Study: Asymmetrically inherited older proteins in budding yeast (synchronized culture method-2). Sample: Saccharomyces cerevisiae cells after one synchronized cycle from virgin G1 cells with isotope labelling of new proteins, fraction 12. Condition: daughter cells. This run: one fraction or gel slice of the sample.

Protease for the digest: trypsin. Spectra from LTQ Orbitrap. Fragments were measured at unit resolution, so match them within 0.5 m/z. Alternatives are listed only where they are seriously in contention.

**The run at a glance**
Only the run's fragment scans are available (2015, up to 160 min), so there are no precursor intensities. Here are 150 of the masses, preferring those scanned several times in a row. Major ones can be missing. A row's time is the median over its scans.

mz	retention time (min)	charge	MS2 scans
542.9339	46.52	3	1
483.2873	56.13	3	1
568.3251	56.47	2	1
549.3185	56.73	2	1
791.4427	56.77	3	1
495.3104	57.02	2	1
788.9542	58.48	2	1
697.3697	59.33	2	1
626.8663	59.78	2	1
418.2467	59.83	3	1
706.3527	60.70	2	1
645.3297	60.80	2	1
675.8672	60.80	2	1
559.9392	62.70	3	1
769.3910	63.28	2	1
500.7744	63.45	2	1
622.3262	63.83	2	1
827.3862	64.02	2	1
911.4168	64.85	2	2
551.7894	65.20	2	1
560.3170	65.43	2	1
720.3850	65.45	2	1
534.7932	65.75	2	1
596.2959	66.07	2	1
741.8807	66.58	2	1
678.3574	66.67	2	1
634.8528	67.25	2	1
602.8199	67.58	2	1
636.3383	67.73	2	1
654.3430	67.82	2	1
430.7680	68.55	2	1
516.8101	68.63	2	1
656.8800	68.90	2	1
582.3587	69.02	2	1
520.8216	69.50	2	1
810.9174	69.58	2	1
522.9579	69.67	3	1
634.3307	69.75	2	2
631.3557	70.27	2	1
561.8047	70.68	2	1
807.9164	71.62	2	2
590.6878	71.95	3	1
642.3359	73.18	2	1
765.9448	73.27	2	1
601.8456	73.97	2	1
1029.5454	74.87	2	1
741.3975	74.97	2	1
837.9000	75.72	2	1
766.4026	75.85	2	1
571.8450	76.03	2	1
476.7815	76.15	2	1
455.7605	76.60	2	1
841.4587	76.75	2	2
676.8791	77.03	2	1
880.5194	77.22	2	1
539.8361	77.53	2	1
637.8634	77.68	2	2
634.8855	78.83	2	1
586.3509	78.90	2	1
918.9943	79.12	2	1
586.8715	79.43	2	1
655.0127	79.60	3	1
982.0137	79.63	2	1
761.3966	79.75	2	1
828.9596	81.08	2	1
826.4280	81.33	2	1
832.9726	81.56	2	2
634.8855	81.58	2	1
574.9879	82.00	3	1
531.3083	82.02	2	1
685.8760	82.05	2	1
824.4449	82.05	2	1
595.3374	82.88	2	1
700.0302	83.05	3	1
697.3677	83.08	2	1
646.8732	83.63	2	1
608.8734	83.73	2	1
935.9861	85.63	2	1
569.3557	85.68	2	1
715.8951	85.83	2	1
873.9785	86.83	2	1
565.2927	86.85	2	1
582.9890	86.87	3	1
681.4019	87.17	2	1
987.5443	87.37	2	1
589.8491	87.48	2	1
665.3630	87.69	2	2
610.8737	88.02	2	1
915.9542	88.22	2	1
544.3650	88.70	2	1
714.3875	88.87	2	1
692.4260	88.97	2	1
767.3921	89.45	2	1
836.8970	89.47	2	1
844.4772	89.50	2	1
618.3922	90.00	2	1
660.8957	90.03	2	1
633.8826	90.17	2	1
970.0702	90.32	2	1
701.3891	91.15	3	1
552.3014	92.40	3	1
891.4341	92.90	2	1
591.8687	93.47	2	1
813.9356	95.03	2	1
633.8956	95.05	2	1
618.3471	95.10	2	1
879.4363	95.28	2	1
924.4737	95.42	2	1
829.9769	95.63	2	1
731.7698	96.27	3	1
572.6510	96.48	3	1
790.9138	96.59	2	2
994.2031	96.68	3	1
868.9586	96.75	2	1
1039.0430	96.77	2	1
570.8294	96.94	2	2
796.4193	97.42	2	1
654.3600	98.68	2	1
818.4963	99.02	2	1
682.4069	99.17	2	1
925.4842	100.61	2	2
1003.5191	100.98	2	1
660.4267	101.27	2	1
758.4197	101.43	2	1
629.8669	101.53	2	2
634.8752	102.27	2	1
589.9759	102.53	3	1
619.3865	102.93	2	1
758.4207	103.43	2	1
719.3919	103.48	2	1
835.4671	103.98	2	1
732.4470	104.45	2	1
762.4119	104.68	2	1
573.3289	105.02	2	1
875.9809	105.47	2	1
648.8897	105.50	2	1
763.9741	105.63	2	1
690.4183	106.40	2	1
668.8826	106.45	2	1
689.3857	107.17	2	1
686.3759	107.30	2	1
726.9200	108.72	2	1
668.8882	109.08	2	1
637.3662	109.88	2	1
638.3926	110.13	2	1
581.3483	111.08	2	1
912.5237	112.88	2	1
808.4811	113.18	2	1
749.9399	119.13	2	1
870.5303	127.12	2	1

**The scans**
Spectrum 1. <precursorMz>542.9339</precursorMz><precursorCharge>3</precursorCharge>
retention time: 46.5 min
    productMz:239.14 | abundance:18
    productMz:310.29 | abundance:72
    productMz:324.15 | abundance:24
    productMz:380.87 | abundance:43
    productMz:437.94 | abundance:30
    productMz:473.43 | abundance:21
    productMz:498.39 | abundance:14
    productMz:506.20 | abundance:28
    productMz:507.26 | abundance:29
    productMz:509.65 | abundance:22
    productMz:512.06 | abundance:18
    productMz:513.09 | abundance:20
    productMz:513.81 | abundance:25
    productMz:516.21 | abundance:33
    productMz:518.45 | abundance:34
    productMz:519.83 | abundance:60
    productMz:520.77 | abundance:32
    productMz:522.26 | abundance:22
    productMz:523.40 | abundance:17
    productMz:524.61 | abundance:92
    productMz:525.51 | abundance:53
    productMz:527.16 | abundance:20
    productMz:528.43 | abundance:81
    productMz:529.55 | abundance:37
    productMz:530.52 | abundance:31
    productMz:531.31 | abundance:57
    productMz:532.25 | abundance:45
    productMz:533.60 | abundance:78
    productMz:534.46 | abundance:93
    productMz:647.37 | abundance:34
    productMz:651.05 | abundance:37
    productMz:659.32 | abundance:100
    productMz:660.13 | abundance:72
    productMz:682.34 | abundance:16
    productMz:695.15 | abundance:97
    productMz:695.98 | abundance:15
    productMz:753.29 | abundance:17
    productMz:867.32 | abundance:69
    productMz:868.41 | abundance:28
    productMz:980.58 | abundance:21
ID: THASHIINAQEDYK, 99%
Interpreted peaks:
mz,ion
682.34,y5
753.29,y6
867.32,y7
980.58,y8
695.15,y12(2+)
509.65,y13(3+)
239.14,b2
534.46,b5
647.37,b6
324.15,b6(2+)
380.87,b7(2+)
437.94,b8(2+)
473.43,b9(2+)
310.29,y2 or b3
659.32,b12(2+) or y11(2+)
868.41,y7 isotope

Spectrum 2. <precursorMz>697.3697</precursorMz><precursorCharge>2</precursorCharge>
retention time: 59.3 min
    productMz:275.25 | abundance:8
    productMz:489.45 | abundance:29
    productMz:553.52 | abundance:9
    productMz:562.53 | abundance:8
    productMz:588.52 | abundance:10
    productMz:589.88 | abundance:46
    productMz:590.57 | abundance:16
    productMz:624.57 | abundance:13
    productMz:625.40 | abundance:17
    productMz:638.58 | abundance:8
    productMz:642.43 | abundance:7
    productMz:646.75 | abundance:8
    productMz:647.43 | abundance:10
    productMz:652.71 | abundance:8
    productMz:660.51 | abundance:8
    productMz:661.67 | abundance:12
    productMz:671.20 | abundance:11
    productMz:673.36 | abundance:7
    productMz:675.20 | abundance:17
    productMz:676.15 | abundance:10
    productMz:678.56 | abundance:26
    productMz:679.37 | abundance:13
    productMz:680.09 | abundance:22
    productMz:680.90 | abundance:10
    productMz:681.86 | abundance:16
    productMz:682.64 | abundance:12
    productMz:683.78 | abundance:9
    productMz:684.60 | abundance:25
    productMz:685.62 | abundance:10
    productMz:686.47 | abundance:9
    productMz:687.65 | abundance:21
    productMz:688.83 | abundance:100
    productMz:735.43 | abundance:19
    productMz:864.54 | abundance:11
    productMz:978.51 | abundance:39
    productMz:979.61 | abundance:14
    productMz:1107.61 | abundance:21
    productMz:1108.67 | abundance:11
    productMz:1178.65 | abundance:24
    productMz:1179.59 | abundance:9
ID: TNAENEFVTIKK, 99%
Interpreted peaks:
mz,ion
275.25,y2
489.45,y4
588.52,y5
735.43,y6
864.54,y7
978.51,y8
1107.61,y9
1178.65,y10
589.88,y10(2+)
646.75,y11(2+)
624.57,b11(2+)
642.43,b6-17
688.83,precursor-18(2+)
979.61,y8 isotope
1108.67,y9 isotope
1179.59,y10 isotope

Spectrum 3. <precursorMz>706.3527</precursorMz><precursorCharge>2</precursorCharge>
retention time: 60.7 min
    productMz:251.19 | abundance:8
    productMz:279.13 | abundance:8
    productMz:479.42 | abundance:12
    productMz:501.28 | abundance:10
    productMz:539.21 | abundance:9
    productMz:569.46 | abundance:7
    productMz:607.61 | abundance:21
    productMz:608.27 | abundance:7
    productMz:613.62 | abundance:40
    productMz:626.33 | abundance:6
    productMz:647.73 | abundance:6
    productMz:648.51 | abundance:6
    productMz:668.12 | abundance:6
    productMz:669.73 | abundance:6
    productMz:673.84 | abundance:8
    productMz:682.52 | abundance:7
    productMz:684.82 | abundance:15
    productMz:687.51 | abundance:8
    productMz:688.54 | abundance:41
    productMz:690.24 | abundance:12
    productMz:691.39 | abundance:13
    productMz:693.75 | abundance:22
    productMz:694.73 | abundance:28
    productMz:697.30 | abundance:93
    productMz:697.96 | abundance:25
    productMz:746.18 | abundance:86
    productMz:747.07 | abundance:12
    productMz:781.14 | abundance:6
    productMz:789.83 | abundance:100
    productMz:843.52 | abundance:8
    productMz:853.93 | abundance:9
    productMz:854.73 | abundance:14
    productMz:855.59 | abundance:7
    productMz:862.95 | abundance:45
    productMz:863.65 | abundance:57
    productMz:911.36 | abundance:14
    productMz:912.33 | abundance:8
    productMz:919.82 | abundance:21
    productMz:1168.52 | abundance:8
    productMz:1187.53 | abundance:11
ID: HSC(cam)AILNDVGTPK, 90%
Interpreted peaks:
mz,ion
501.28,y5
843.52,y8
1187.53,y11
569.46,b5
682.52,b6
911.36,b8
1168.52,b11
697.30,precursor-18(2+)
912.33,b8 isotope

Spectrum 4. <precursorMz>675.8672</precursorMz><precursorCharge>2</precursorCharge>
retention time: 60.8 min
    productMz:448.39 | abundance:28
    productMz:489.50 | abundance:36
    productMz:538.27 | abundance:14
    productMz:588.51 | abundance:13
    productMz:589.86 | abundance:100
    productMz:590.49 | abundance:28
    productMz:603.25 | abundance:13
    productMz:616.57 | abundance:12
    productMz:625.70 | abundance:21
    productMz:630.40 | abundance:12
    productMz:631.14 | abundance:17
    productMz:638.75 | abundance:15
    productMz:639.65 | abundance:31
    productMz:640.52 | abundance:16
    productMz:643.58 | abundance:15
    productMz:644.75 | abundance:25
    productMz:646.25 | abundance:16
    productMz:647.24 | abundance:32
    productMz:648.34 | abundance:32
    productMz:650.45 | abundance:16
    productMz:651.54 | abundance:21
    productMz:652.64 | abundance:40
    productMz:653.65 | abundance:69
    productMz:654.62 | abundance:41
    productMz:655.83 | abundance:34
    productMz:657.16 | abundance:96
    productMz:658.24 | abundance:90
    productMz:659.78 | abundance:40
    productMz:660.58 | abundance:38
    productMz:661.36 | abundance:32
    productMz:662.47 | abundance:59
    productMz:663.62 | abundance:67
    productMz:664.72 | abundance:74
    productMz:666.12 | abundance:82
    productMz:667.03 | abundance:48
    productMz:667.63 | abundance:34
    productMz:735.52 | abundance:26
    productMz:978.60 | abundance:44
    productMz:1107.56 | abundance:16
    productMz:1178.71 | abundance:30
ID: TAAENEFVTLKK, 99%
Interpreted peaks:
mz,ion
489.50,y4
588.51,y5
735.52,y6
978.60,y8
1107.56,y9
1178.71,y10
589.86,y10(2+)
625.70,y11(2+)
616.57,y11-18(2+) or b6

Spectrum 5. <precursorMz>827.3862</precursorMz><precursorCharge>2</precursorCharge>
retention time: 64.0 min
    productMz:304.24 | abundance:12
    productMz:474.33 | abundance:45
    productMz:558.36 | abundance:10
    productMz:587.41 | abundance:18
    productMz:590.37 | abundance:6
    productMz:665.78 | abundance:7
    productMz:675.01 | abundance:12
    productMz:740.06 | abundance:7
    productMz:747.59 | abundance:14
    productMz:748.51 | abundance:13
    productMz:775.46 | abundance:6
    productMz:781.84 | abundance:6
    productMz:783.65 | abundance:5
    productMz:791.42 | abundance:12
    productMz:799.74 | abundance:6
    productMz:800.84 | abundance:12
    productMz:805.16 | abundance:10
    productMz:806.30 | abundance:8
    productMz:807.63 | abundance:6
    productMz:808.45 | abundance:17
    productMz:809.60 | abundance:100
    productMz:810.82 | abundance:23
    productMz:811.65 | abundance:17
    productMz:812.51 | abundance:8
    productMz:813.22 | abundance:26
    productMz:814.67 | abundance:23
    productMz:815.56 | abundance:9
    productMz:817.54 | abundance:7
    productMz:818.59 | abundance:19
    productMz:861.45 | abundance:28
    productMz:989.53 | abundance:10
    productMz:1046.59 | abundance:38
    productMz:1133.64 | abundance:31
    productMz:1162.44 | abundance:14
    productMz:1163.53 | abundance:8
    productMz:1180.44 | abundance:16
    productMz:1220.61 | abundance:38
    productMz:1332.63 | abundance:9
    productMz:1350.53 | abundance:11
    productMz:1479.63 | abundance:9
ID: GTFQSSGQNC(cam)IGIER, 99%
Interpreted peaks:
mz,ion
304.24,y2
474.33,y4
587.41,y5
747.59,y6
861.45,y7
989.53,y8
1046.59,y9
1133.64,y10
1220.61,y11
675.01,y12(2+)
1180.44,b11
1350.53,b13
1479.63,b14
558.36,y10-18(2+)
665.78,y12-18(2+)
590.37,b6-18
775.46,b8-18
1332.63,b13-18
818.59,precursor-18(2+)

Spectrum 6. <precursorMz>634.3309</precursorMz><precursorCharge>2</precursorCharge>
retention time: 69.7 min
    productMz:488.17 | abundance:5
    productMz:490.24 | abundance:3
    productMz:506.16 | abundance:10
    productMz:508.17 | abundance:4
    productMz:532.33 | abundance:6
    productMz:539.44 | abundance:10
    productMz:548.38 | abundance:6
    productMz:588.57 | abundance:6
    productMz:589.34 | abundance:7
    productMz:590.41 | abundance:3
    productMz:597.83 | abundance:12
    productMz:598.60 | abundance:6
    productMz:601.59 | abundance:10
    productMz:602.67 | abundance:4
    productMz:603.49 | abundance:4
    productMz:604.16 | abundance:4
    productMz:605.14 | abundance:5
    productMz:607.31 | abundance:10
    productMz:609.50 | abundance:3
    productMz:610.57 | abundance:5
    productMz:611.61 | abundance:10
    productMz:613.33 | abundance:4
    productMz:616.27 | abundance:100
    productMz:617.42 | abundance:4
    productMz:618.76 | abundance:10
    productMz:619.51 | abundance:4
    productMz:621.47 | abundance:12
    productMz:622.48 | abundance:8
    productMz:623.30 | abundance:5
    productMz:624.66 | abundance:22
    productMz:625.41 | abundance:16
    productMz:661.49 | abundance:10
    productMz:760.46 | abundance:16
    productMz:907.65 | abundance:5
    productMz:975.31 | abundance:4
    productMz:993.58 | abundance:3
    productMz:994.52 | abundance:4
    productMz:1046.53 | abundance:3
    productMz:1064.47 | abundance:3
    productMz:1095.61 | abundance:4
ID: ATTSFVESVAAGK, 99%
Interpreted peaks:
mz,ion
532.33,y6
661.49,y7
760.46,y8
907.65,y9
994.52,y10
1095.61,y11
548.38,y11(2+)
508.17,b5
607.31,b6
993.58,b10
1064.47,b11
539.44,y11-18(2+)
490.24,b5-18
589.34,b6-18
1046.53,b11-18
590.41,b6-18 isotope

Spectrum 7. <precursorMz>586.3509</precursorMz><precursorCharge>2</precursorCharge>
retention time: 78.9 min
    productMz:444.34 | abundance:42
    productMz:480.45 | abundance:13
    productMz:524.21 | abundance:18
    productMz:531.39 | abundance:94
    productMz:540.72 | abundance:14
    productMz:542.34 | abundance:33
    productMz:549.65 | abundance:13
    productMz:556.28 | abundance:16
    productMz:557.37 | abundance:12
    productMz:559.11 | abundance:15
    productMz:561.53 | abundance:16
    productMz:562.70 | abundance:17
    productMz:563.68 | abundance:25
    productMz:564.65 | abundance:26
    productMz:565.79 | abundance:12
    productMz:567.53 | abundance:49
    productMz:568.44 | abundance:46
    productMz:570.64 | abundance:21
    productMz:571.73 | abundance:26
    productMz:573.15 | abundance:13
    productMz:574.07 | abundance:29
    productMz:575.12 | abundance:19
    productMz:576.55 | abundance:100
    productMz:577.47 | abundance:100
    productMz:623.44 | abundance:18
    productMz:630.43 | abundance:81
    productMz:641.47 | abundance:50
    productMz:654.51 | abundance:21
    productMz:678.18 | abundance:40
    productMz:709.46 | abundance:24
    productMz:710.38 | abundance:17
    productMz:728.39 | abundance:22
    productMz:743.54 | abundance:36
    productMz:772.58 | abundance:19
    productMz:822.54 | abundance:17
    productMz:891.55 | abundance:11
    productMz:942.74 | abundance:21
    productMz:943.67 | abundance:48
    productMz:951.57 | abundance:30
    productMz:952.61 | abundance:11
ID: VESLLVSPISK, 99%
Interpreted peaks:
mz,ion
444.34,y4
531.39,y5
630.43,y6
743.54,y7
943.67,y9
542.34,b5
641.47,b6
728.39,b7
623.44,b6-18

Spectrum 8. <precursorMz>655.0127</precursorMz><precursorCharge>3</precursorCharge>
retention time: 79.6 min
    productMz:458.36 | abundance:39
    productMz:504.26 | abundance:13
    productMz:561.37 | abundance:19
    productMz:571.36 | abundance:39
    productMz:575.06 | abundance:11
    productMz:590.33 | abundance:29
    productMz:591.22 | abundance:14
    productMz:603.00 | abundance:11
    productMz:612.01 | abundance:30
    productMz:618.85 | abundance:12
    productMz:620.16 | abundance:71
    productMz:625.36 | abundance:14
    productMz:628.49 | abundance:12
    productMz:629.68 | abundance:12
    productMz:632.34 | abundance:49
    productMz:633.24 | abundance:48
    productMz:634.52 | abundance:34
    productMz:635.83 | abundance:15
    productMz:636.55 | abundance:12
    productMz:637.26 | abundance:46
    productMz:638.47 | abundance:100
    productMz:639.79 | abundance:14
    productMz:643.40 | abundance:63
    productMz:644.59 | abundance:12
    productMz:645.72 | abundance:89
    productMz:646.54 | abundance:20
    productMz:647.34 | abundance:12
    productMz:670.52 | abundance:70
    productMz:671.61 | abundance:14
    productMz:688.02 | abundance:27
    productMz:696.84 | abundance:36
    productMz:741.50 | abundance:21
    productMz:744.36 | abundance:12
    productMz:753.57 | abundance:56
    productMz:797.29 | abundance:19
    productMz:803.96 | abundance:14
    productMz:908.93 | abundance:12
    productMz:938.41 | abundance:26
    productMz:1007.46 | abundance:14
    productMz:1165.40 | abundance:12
ID: KYETDC(cam)PLNTAVITPLK, 99%
Interpreted peaks:
mz,ion
458.36,y4
571.36,y5
670.52,y6
741.50,y7
637.26,b5
797.29,b6
1007.46,b8
561.37,b9(2+)
612.01,b10(2+)
696.84,b12(2+)
753.57,b13(2+)
803.96,b14(2+)
575.06,y11-18(2+)
603.00,b10-18(2+)
638.47,b11-18(2+)
688.02,b12-18(2+)
744.36,b13-18(2+)
504.26,b8(2+) or b4-18
908.93,b16(2+) or y16-18(2+)
671.61,y6 isotope

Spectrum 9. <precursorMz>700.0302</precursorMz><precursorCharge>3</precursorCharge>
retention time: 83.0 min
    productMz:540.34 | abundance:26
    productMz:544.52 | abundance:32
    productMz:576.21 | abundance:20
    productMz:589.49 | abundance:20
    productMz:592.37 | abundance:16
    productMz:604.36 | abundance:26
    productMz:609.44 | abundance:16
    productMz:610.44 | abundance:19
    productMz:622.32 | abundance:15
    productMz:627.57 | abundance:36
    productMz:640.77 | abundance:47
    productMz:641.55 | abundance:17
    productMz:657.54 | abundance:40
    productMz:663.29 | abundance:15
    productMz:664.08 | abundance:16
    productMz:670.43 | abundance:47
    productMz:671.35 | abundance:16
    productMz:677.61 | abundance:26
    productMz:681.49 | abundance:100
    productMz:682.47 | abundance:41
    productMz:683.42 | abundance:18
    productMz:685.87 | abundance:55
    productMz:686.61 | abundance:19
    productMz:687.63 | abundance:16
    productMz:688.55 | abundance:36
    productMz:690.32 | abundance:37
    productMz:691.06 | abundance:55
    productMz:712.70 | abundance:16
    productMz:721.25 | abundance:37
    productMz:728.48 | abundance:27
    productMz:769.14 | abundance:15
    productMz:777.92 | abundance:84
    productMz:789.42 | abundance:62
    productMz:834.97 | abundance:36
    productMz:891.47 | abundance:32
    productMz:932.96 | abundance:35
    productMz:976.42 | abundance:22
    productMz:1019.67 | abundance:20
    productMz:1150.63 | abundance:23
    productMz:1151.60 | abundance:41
ID: HLGVVGEC(cam)NIQYALNPVSK, 90%
Interpreted peaks:
mz,ion
544.52,y5
657.54,y6
728.48,y7
891.47,y8
1019.67,y9
540.34,b10(2+)
604.36,b11(2+)
685.87,b12(2+)
721.25,b13(2+)
777.92,b14(2+)
834.97,b15(2+)
932.96,b17(2+)
976.42,b18(2+)
712.70,b13-18(2+)

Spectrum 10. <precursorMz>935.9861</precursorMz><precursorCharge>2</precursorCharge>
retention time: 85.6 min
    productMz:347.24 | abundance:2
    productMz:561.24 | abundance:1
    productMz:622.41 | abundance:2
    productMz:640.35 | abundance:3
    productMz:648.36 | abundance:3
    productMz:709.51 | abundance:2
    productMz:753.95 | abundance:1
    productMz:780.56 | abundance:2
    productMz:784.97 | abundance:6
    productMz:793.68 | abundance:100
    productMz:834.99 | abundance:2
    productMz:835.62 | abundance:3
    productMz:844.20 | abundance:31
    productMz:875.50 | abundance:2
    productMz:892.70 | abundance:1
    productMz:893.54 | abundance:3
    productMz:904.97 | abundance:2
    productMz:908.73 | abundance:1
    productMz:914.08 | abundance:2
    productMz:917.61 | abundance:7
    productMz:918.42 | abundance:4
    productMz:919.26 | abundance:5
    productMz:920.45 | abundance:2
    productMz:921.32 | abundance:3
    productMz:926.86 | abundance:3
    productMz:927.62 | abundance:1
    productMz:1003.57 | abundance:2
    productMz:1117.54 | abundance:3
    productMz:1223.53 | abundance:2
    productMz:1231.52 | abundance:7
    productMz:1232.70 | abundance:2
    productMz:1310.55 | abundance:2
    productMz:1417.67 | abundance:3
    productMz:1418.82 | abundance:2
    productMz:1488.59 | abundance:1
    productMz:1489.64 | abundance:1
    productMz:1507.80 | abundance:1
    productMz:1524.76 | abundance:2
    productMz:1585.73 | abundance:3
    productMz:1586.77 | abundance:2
ID: AITPAWNNQNLSTLAEK, 99%
Interpreted peaks:
mz,ion
347.24,y3
648.36,y6
1117.54,y10
1231.52,y11
1417.67,y12
1585.73,y14
793.68,y14(2+)
844.20,y15(2+)
640.35,b6
1223.53,b11
1524.76,b14
926.86,precursor-18(2+)
1232.70,y11 isotope
1418.82,y12 isotope
1586.77,y14 isotope

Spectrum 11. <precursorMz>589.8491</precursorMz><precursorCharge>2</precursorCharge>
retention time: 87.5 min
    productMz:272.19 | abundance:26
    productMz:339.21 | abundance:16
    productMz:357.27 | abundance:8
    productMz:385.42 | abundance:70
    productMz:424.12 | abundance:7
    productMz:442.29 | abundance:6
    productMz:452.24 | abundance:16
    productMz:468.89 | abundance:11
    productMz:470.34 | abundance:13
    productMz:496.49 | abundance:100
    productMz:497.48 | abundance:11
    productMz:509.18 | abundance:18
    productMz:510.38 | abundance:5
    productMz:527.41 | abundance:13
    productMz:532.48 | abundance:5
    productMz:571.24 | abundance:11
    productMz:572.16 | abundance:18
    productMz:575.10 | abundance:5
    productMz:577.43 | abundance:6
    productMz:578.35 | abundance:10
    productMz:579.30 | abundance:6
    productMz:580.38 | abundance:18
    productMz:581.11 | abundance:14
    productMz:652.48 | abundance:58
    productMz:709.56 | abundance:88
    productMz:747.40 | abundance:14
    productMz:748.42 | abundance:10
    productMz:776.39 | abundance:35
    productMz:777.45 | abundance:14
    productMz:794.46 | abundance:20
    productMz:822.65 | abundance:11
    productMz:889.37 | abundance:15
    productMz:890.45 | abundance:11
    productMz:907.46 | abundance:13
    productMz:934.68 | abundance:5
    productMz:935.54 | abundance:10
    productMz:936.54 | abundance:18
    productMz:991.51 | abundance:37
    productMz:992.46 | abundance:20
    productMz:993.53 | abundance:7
ID: EINLGPGILPR, 99%
Interpreted peaks:
mz,ion
272.19,y2
385.42,y3
652.48,y6
709.56,y7
822.65,y8
936.54,y9
468.89,y9(2+)
357.27,b3
470.34,b4
527.41,b5
794.46,b8
907.46,b9
339.21,b3-18
452.24,b4-18
776.39,b8-18
442.29,a4
581.11,precursor-18(2+)

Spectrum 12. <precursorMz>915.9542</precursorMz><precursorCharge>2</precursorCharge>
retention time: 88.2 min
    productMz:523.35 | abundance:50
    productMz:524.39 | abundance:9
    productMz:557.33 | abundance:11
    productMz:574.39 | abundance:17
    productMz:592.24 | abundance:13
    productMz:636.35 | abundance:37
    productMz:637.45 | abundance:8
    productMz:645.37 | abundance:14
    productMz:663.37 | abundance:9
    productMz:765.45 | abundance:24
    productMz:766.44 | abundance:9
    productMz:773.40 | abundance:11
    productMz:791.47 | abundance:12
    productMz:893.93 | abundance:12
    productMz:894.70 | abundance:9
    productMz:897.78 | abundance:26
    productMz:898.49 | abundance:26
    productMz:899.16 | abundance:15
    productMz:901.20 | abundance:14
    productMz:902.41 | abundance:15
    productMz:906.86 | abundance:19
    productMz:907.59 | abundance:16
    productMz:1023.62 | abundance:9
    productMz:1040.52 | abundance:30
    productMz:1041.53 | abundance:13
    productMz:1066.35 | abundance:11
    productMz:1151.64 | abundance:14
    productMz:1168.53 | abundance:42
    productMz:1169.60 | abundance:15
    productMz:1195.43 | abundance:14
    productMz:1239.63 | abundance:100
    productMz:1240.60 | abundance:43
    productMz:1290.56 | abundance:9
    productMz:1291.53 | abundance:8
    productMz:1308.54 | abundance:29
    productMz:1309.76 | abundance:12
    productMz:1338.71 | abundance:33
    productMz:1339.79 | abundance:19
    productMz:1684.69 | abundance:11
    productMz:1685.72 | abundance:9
ID: GYGSQVAQQFEIGGYVK, 99%
Interpreted peaks:
mz,ion
523.35,y5
636.35,y6
765.45,y7
1040.52,y9
1168.53,y10
1239.63,y11
1338.71,y12
592.24,b6
663.37,b7
791.47,b8
1066.35,b10
1195.43,b11
1308.54,b12
1684.69,b16
1151.64,y10-17
574.39,b6-18
645.37,b7-18
773.40,b8-18
902.41,b9-17
1290.56,b12-18
906.86,precursor-18(2+)
524.39,y5 isotope
637.45,y6 isotope
766.44,y7 isotope
1041.53,y9 isotope
1169.60,y10 isotope
1240.60,y11 isotope
1339.79,y12 isotope
1685.72,b16 isotope

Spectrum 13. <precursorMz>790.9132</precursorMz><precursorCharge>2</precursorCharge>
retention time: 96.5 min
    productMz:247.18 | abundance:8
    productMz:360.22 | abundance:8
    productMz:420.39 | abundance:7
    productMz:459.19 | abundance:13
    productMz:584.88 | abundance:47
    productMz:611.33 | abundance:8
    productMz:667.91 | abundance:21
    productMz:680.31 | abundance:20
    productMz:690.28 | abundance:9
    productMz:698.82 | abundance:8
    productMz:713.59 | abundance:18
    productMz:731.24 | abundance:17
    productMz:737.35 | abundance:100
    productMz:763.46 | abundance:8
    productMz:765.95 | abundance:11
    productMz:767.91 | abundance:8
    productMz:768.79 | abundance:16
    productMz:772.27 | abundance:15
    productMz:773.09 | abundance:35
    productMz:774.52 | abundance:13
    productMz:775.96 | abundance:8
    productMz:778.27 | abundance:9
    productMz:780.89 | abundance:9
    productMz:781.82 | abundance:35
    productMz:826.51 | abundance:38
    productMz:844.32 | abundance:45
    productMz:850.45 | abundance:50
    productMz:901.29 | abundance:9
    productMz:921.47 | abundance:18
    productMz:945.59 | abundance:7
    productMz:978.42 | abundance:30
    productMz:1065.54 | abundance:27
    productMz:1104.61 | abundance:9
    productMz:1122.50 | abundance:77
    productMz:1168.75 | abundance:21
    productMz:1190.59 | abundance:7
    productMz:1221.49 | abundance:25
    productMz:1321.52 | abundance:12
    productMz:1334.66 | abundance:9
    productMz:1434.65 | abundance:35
ID: VFLVGSGAIGC(cam)EMLK, 99%
Interpreted peaks:
mz,ion
680.31,y5
737.35,y6
850.45,y7
921.47,y8
978.42,y9
1065.54,y10
1122.50,y11
1221.49,y12
611.33,y12(2+)
1334.66,y13
667.91,y13(2+)
247.18,b2
360.22,b3
459.19,b4
731.24,b8
844.32,b9
901.29,b10
1190.59,b12
1321.52,b13
1434.65,b14
1104.61,y11-18
826.51,b9-18
781.82,precursor-18(2+)

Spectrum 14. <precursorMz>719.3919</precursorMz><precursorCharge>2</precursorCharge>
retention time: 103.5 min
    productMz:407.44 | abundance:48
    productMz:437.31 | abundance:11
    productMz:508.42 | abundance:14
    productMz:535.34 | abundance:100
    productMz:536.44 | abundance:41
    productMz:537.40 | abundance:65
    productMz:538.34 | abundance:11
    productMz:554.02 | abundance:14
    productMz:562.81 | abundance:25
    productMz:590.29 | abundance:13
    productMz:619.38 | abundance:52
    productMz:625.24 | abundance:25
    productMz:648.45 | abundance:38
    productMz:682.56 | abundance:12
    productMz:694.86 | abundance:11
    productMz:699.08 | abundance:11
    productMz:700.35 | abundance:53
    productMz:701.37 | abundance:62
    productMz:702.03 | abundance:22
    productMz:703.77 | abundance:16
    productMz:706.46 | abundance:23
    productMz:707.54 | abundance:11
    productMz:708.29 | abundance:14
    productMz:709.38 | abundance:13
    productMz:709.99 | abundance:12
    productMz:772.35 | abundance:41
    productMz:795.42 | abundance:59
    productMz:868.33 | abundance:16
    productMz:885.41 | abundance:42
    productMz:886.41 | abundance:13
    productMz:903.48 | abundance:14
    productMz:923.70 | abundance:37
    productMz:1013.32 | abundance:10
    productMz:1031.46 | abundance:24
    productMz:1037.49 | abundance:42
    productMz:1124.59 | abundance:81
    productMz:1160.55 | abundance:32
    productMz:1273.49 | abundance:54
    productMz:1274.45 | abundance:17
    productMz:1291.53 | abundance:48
ID: EAISNQFIQFLK, 99%
Interpreted peaks:
mz,ion
407.44,y3
535.34,y4
648.45,y5
795.42,y6
923.70,y7
1037.49,y8
1124.59,y9
562.81,y9(2+)
619.38,y10(2+)
903.48,b8
1031.46,b9
1291.53,b11
554.02,y9-18(2+)
625.24,b6-18
772.35,b7-18
885.41,b8-18
1160.55,b10-18
536.44,y4 isotope

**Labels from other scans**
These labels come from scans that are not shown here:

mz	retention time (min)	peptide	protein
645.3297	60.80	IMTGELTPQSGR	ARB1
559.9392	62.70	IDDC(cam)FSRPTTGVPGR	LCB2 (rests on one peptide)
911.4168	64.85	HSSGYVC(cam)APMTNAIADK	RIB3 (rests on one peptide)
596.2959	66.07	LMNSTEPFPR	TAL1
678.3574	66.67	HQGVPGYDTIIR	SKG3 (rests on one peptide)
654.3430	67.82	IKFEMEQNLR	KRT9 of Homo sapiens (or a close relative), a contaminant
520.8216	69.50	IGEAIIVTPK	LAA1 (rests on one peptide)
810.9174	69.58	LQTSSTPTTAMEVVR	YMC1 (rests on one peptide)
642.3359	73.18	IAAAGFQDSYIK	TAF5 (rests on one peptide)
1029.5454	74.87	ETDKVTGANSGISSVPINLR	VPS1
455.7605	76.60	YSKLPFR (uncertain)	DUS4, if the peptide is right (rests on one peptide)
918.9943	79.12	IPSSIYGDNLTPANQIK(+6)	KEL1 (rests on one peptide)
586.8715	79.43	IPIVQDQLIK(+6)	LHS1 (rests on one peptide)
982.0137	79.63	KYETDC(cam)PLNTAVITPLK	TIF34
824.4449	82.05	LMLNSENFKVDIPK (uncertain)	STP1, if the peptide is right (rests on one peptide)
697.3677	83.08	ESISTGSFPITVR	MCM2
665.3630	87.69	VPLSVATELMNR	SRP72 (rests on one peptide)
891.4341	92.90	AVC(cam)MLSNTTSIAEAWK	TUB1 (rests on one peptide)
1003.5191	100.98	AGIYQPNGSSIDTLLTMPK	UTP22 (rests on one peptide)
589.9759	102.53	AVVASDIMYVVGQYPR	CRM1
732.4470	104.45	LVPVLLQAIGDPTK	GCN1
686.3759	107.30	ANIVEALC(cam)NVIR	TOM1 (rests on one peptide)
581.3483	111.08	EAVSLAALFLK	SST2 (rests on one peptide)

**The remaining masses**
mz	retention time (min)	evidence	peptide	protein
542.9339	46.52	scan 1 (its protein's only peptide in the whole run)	THASHIINAQEDYK	SRM1 (rests on one peptide)
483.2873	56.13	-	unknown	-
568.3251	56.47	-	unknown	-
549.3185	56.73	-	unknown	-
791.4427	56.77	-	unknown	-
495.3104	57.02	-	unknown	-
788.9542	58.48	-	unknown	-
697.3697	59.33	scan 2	TNAENEFVTIKK	KRT1 of Homo sapiens (or a close relative), a contaminant
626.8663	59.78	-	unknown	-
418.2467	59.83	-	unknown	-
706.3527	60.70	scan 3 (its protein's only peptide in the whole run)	HSC(cam)AILNDVGTPK	TCD2 (rests on one peptide)
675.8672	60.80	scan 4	TAAENEFVTLKK	KRT6A of Homo sapiens (or a close relative), a contaminant
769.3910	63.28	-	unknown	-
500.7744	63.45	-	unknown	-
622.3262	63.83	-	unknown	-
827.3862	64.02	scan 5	GTFQSSGQNC(cam)IGIER	MSC7
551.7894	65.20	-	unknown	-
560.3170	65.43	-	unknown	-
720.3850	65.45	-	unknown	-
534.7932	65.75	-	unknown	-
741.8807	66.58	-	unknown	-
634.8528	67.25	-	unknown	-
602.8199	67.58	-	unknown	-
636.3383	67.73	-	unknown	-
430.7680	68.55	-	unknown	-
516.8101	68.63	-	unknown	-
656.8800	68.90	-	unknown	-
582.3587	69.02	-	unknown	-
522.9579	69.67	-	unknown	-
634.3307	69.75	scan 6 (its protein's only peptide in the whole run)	ATTSFVESVAAGK	SEY1 (rests on one peptide)
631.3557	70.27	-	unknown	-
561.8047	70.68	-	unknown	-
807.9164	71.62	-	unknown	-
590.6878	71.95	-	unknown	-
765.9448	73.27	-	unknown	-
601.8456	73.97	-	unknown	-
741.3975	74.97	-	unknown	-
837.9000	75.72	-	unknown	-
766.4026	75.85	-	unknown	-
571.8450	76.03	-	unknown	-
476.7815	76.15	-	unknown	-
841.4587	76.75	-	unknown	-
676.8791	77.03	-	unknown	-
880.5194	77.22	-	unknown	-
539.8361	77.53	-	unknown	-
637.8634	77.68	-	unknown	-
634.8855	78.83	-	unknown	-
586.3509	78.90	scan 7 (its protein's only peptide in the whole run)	VESLLVSPISK	PRP43 (rests on one peptide)
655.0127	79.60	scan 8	KYETDC(cam)PLNTAVITPLK	TIF34
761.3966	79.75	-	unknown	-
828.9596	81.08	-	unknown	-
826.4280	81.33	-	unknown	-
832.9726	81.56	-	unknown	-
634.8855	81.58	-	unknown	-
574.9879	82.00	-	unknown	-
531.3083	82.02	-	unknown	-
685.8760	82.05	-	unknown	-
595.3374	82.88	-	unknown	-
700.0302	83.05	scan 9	HLGVVGEC(cam)NIQYALNPVSK	URA2
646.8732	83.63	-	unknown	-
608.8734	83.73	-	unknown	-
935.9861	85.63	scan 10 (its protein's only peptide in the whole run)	AITPAWNNQNLSTLAEK	DUG3 (rests on one peptide)
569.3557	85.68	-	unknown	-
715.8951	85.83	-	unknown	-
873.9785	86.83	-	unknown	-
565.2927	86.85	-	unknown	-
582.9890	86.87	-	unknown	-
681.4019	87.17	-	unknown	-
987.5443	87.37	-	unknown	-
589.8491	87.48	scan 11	EINLGPGILPR	KGD1
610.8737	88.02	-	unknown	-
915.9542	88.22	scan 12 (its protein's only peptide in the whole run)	GYGSQVAQQFEIGGYVK	RFA2 (rests on one peptide)
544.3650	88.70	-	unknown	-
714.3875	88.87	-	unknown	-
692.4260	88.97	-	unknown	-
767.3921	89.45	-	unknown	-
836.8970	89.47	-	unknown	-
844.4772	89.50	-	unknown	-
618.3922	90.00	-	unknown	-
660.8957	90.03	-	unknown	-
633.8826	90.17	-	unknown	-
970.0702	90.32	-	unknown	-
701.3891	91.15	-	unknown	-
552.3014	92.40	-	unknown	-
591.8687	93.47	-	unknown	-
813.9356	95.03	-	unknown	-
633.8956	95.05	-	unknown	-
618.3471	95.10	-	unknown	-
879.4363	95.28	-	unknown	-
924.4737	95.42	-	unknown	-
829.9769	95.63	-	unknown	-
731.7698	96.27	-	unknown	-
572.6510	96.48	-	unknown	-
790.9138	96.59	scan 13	VFLVGSGAIGC(cam)EMLK	UBA1
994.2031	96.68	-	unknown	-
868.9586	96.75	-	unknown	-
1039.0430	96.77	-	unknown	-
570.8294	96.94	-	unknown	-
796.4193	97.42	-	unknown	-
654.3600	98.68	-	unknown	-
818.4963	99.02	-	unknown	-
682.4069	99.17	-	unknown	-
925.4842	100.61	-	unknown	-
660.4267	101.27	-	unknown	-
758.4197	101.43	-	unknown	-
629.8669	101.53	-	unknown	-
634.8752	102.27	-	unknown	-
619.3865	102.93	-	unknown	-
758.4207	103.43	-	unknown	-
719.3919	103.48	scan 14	EAISNQFIQFLK	VPS1
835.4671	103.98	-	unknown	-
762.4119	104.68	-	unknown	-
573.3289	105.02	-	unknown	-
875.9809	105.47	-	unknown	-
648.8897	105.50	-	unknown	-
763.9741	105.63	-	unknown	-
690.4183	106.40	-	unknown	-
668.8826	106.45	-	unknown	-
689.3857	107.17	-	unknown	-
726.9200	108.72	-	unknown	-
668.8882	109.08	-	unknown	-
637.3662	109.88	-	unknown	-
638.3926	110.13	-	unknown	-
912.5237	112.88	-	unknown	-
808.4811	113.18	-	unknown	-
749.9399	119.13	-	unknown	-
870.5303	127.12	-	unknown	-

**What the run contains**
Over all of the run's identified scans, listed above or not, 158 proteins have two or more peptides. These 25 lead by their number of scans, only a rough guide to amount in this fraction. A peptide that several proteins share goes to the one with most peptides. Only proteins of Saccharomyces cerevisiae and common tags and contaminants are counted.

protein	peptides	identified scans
Phosphoglycerate kinase (PGK1, P00560)	3	19
Ribosome-associated molecular chaperone SSB2 (SSB2, P40150)	6	13
Elongation factor 2 (EFT1, P32324)	8	12
Multifunctional protein URA2 (URA2, P07259)	8	11
Fructose-bisphosphate aldolase (FBA1, P14540)	4	10
Fatty acid synthase subunit alpha (FAS2, P19097)	8	9
Large ribosomal subunit protein uL14A (RPL23A, P0CX41)	2	9
Fatty acid synthase subunit beta (FAS1, P07149)	7	7
ATP synthase subunit beta, mitochondrial (ATP2, P00830)	6	7
Lysine--tRNA ligase, cytoplasmic (KRS1, P15180)	5	7
3-isopropylmalate dehydratase (LEU1, P07264)	4	7
Heat shock protein 104 (HSP104, P31539)	6	6
Pyruvate kinase 1 (CDC19, P00549)	5	6
Adenosylhomocysteinase (SAH1, P39954)	5	6
Ornithine aminotransferase (CAR2, P07991)	4	6
Keratin, type II cytoskeletal 1 (KRT1, P04264, Homo sapiens), a common contaminant	4	6
Acetyl-CoA carboxylase (ACC1, Q00955)	5	5
Hexokinase-2 (HXK2, P04807)	5	5
Import motor subunit, mitochondrial (SSC1, P0CS90)	5	5
ATP-dependent 6-phosphofructokinase subunit alpha (PFK1, P16861)	4	5
Dihydroxy-acid dehydratase, mitochondrial (ILV3, P39522)	4	5
NADP-specific glutamate dehydrogenase 1 (GDH1, P07262)	4	5
Small ribosomal subunit protein uS3 (RPS3, P05750)	3	5
Heat shock protein homolog SSE1 (SSE1, P32589)	3	5
Large ribosomal subunit protein uL16 (RPL10, P41805)	3	5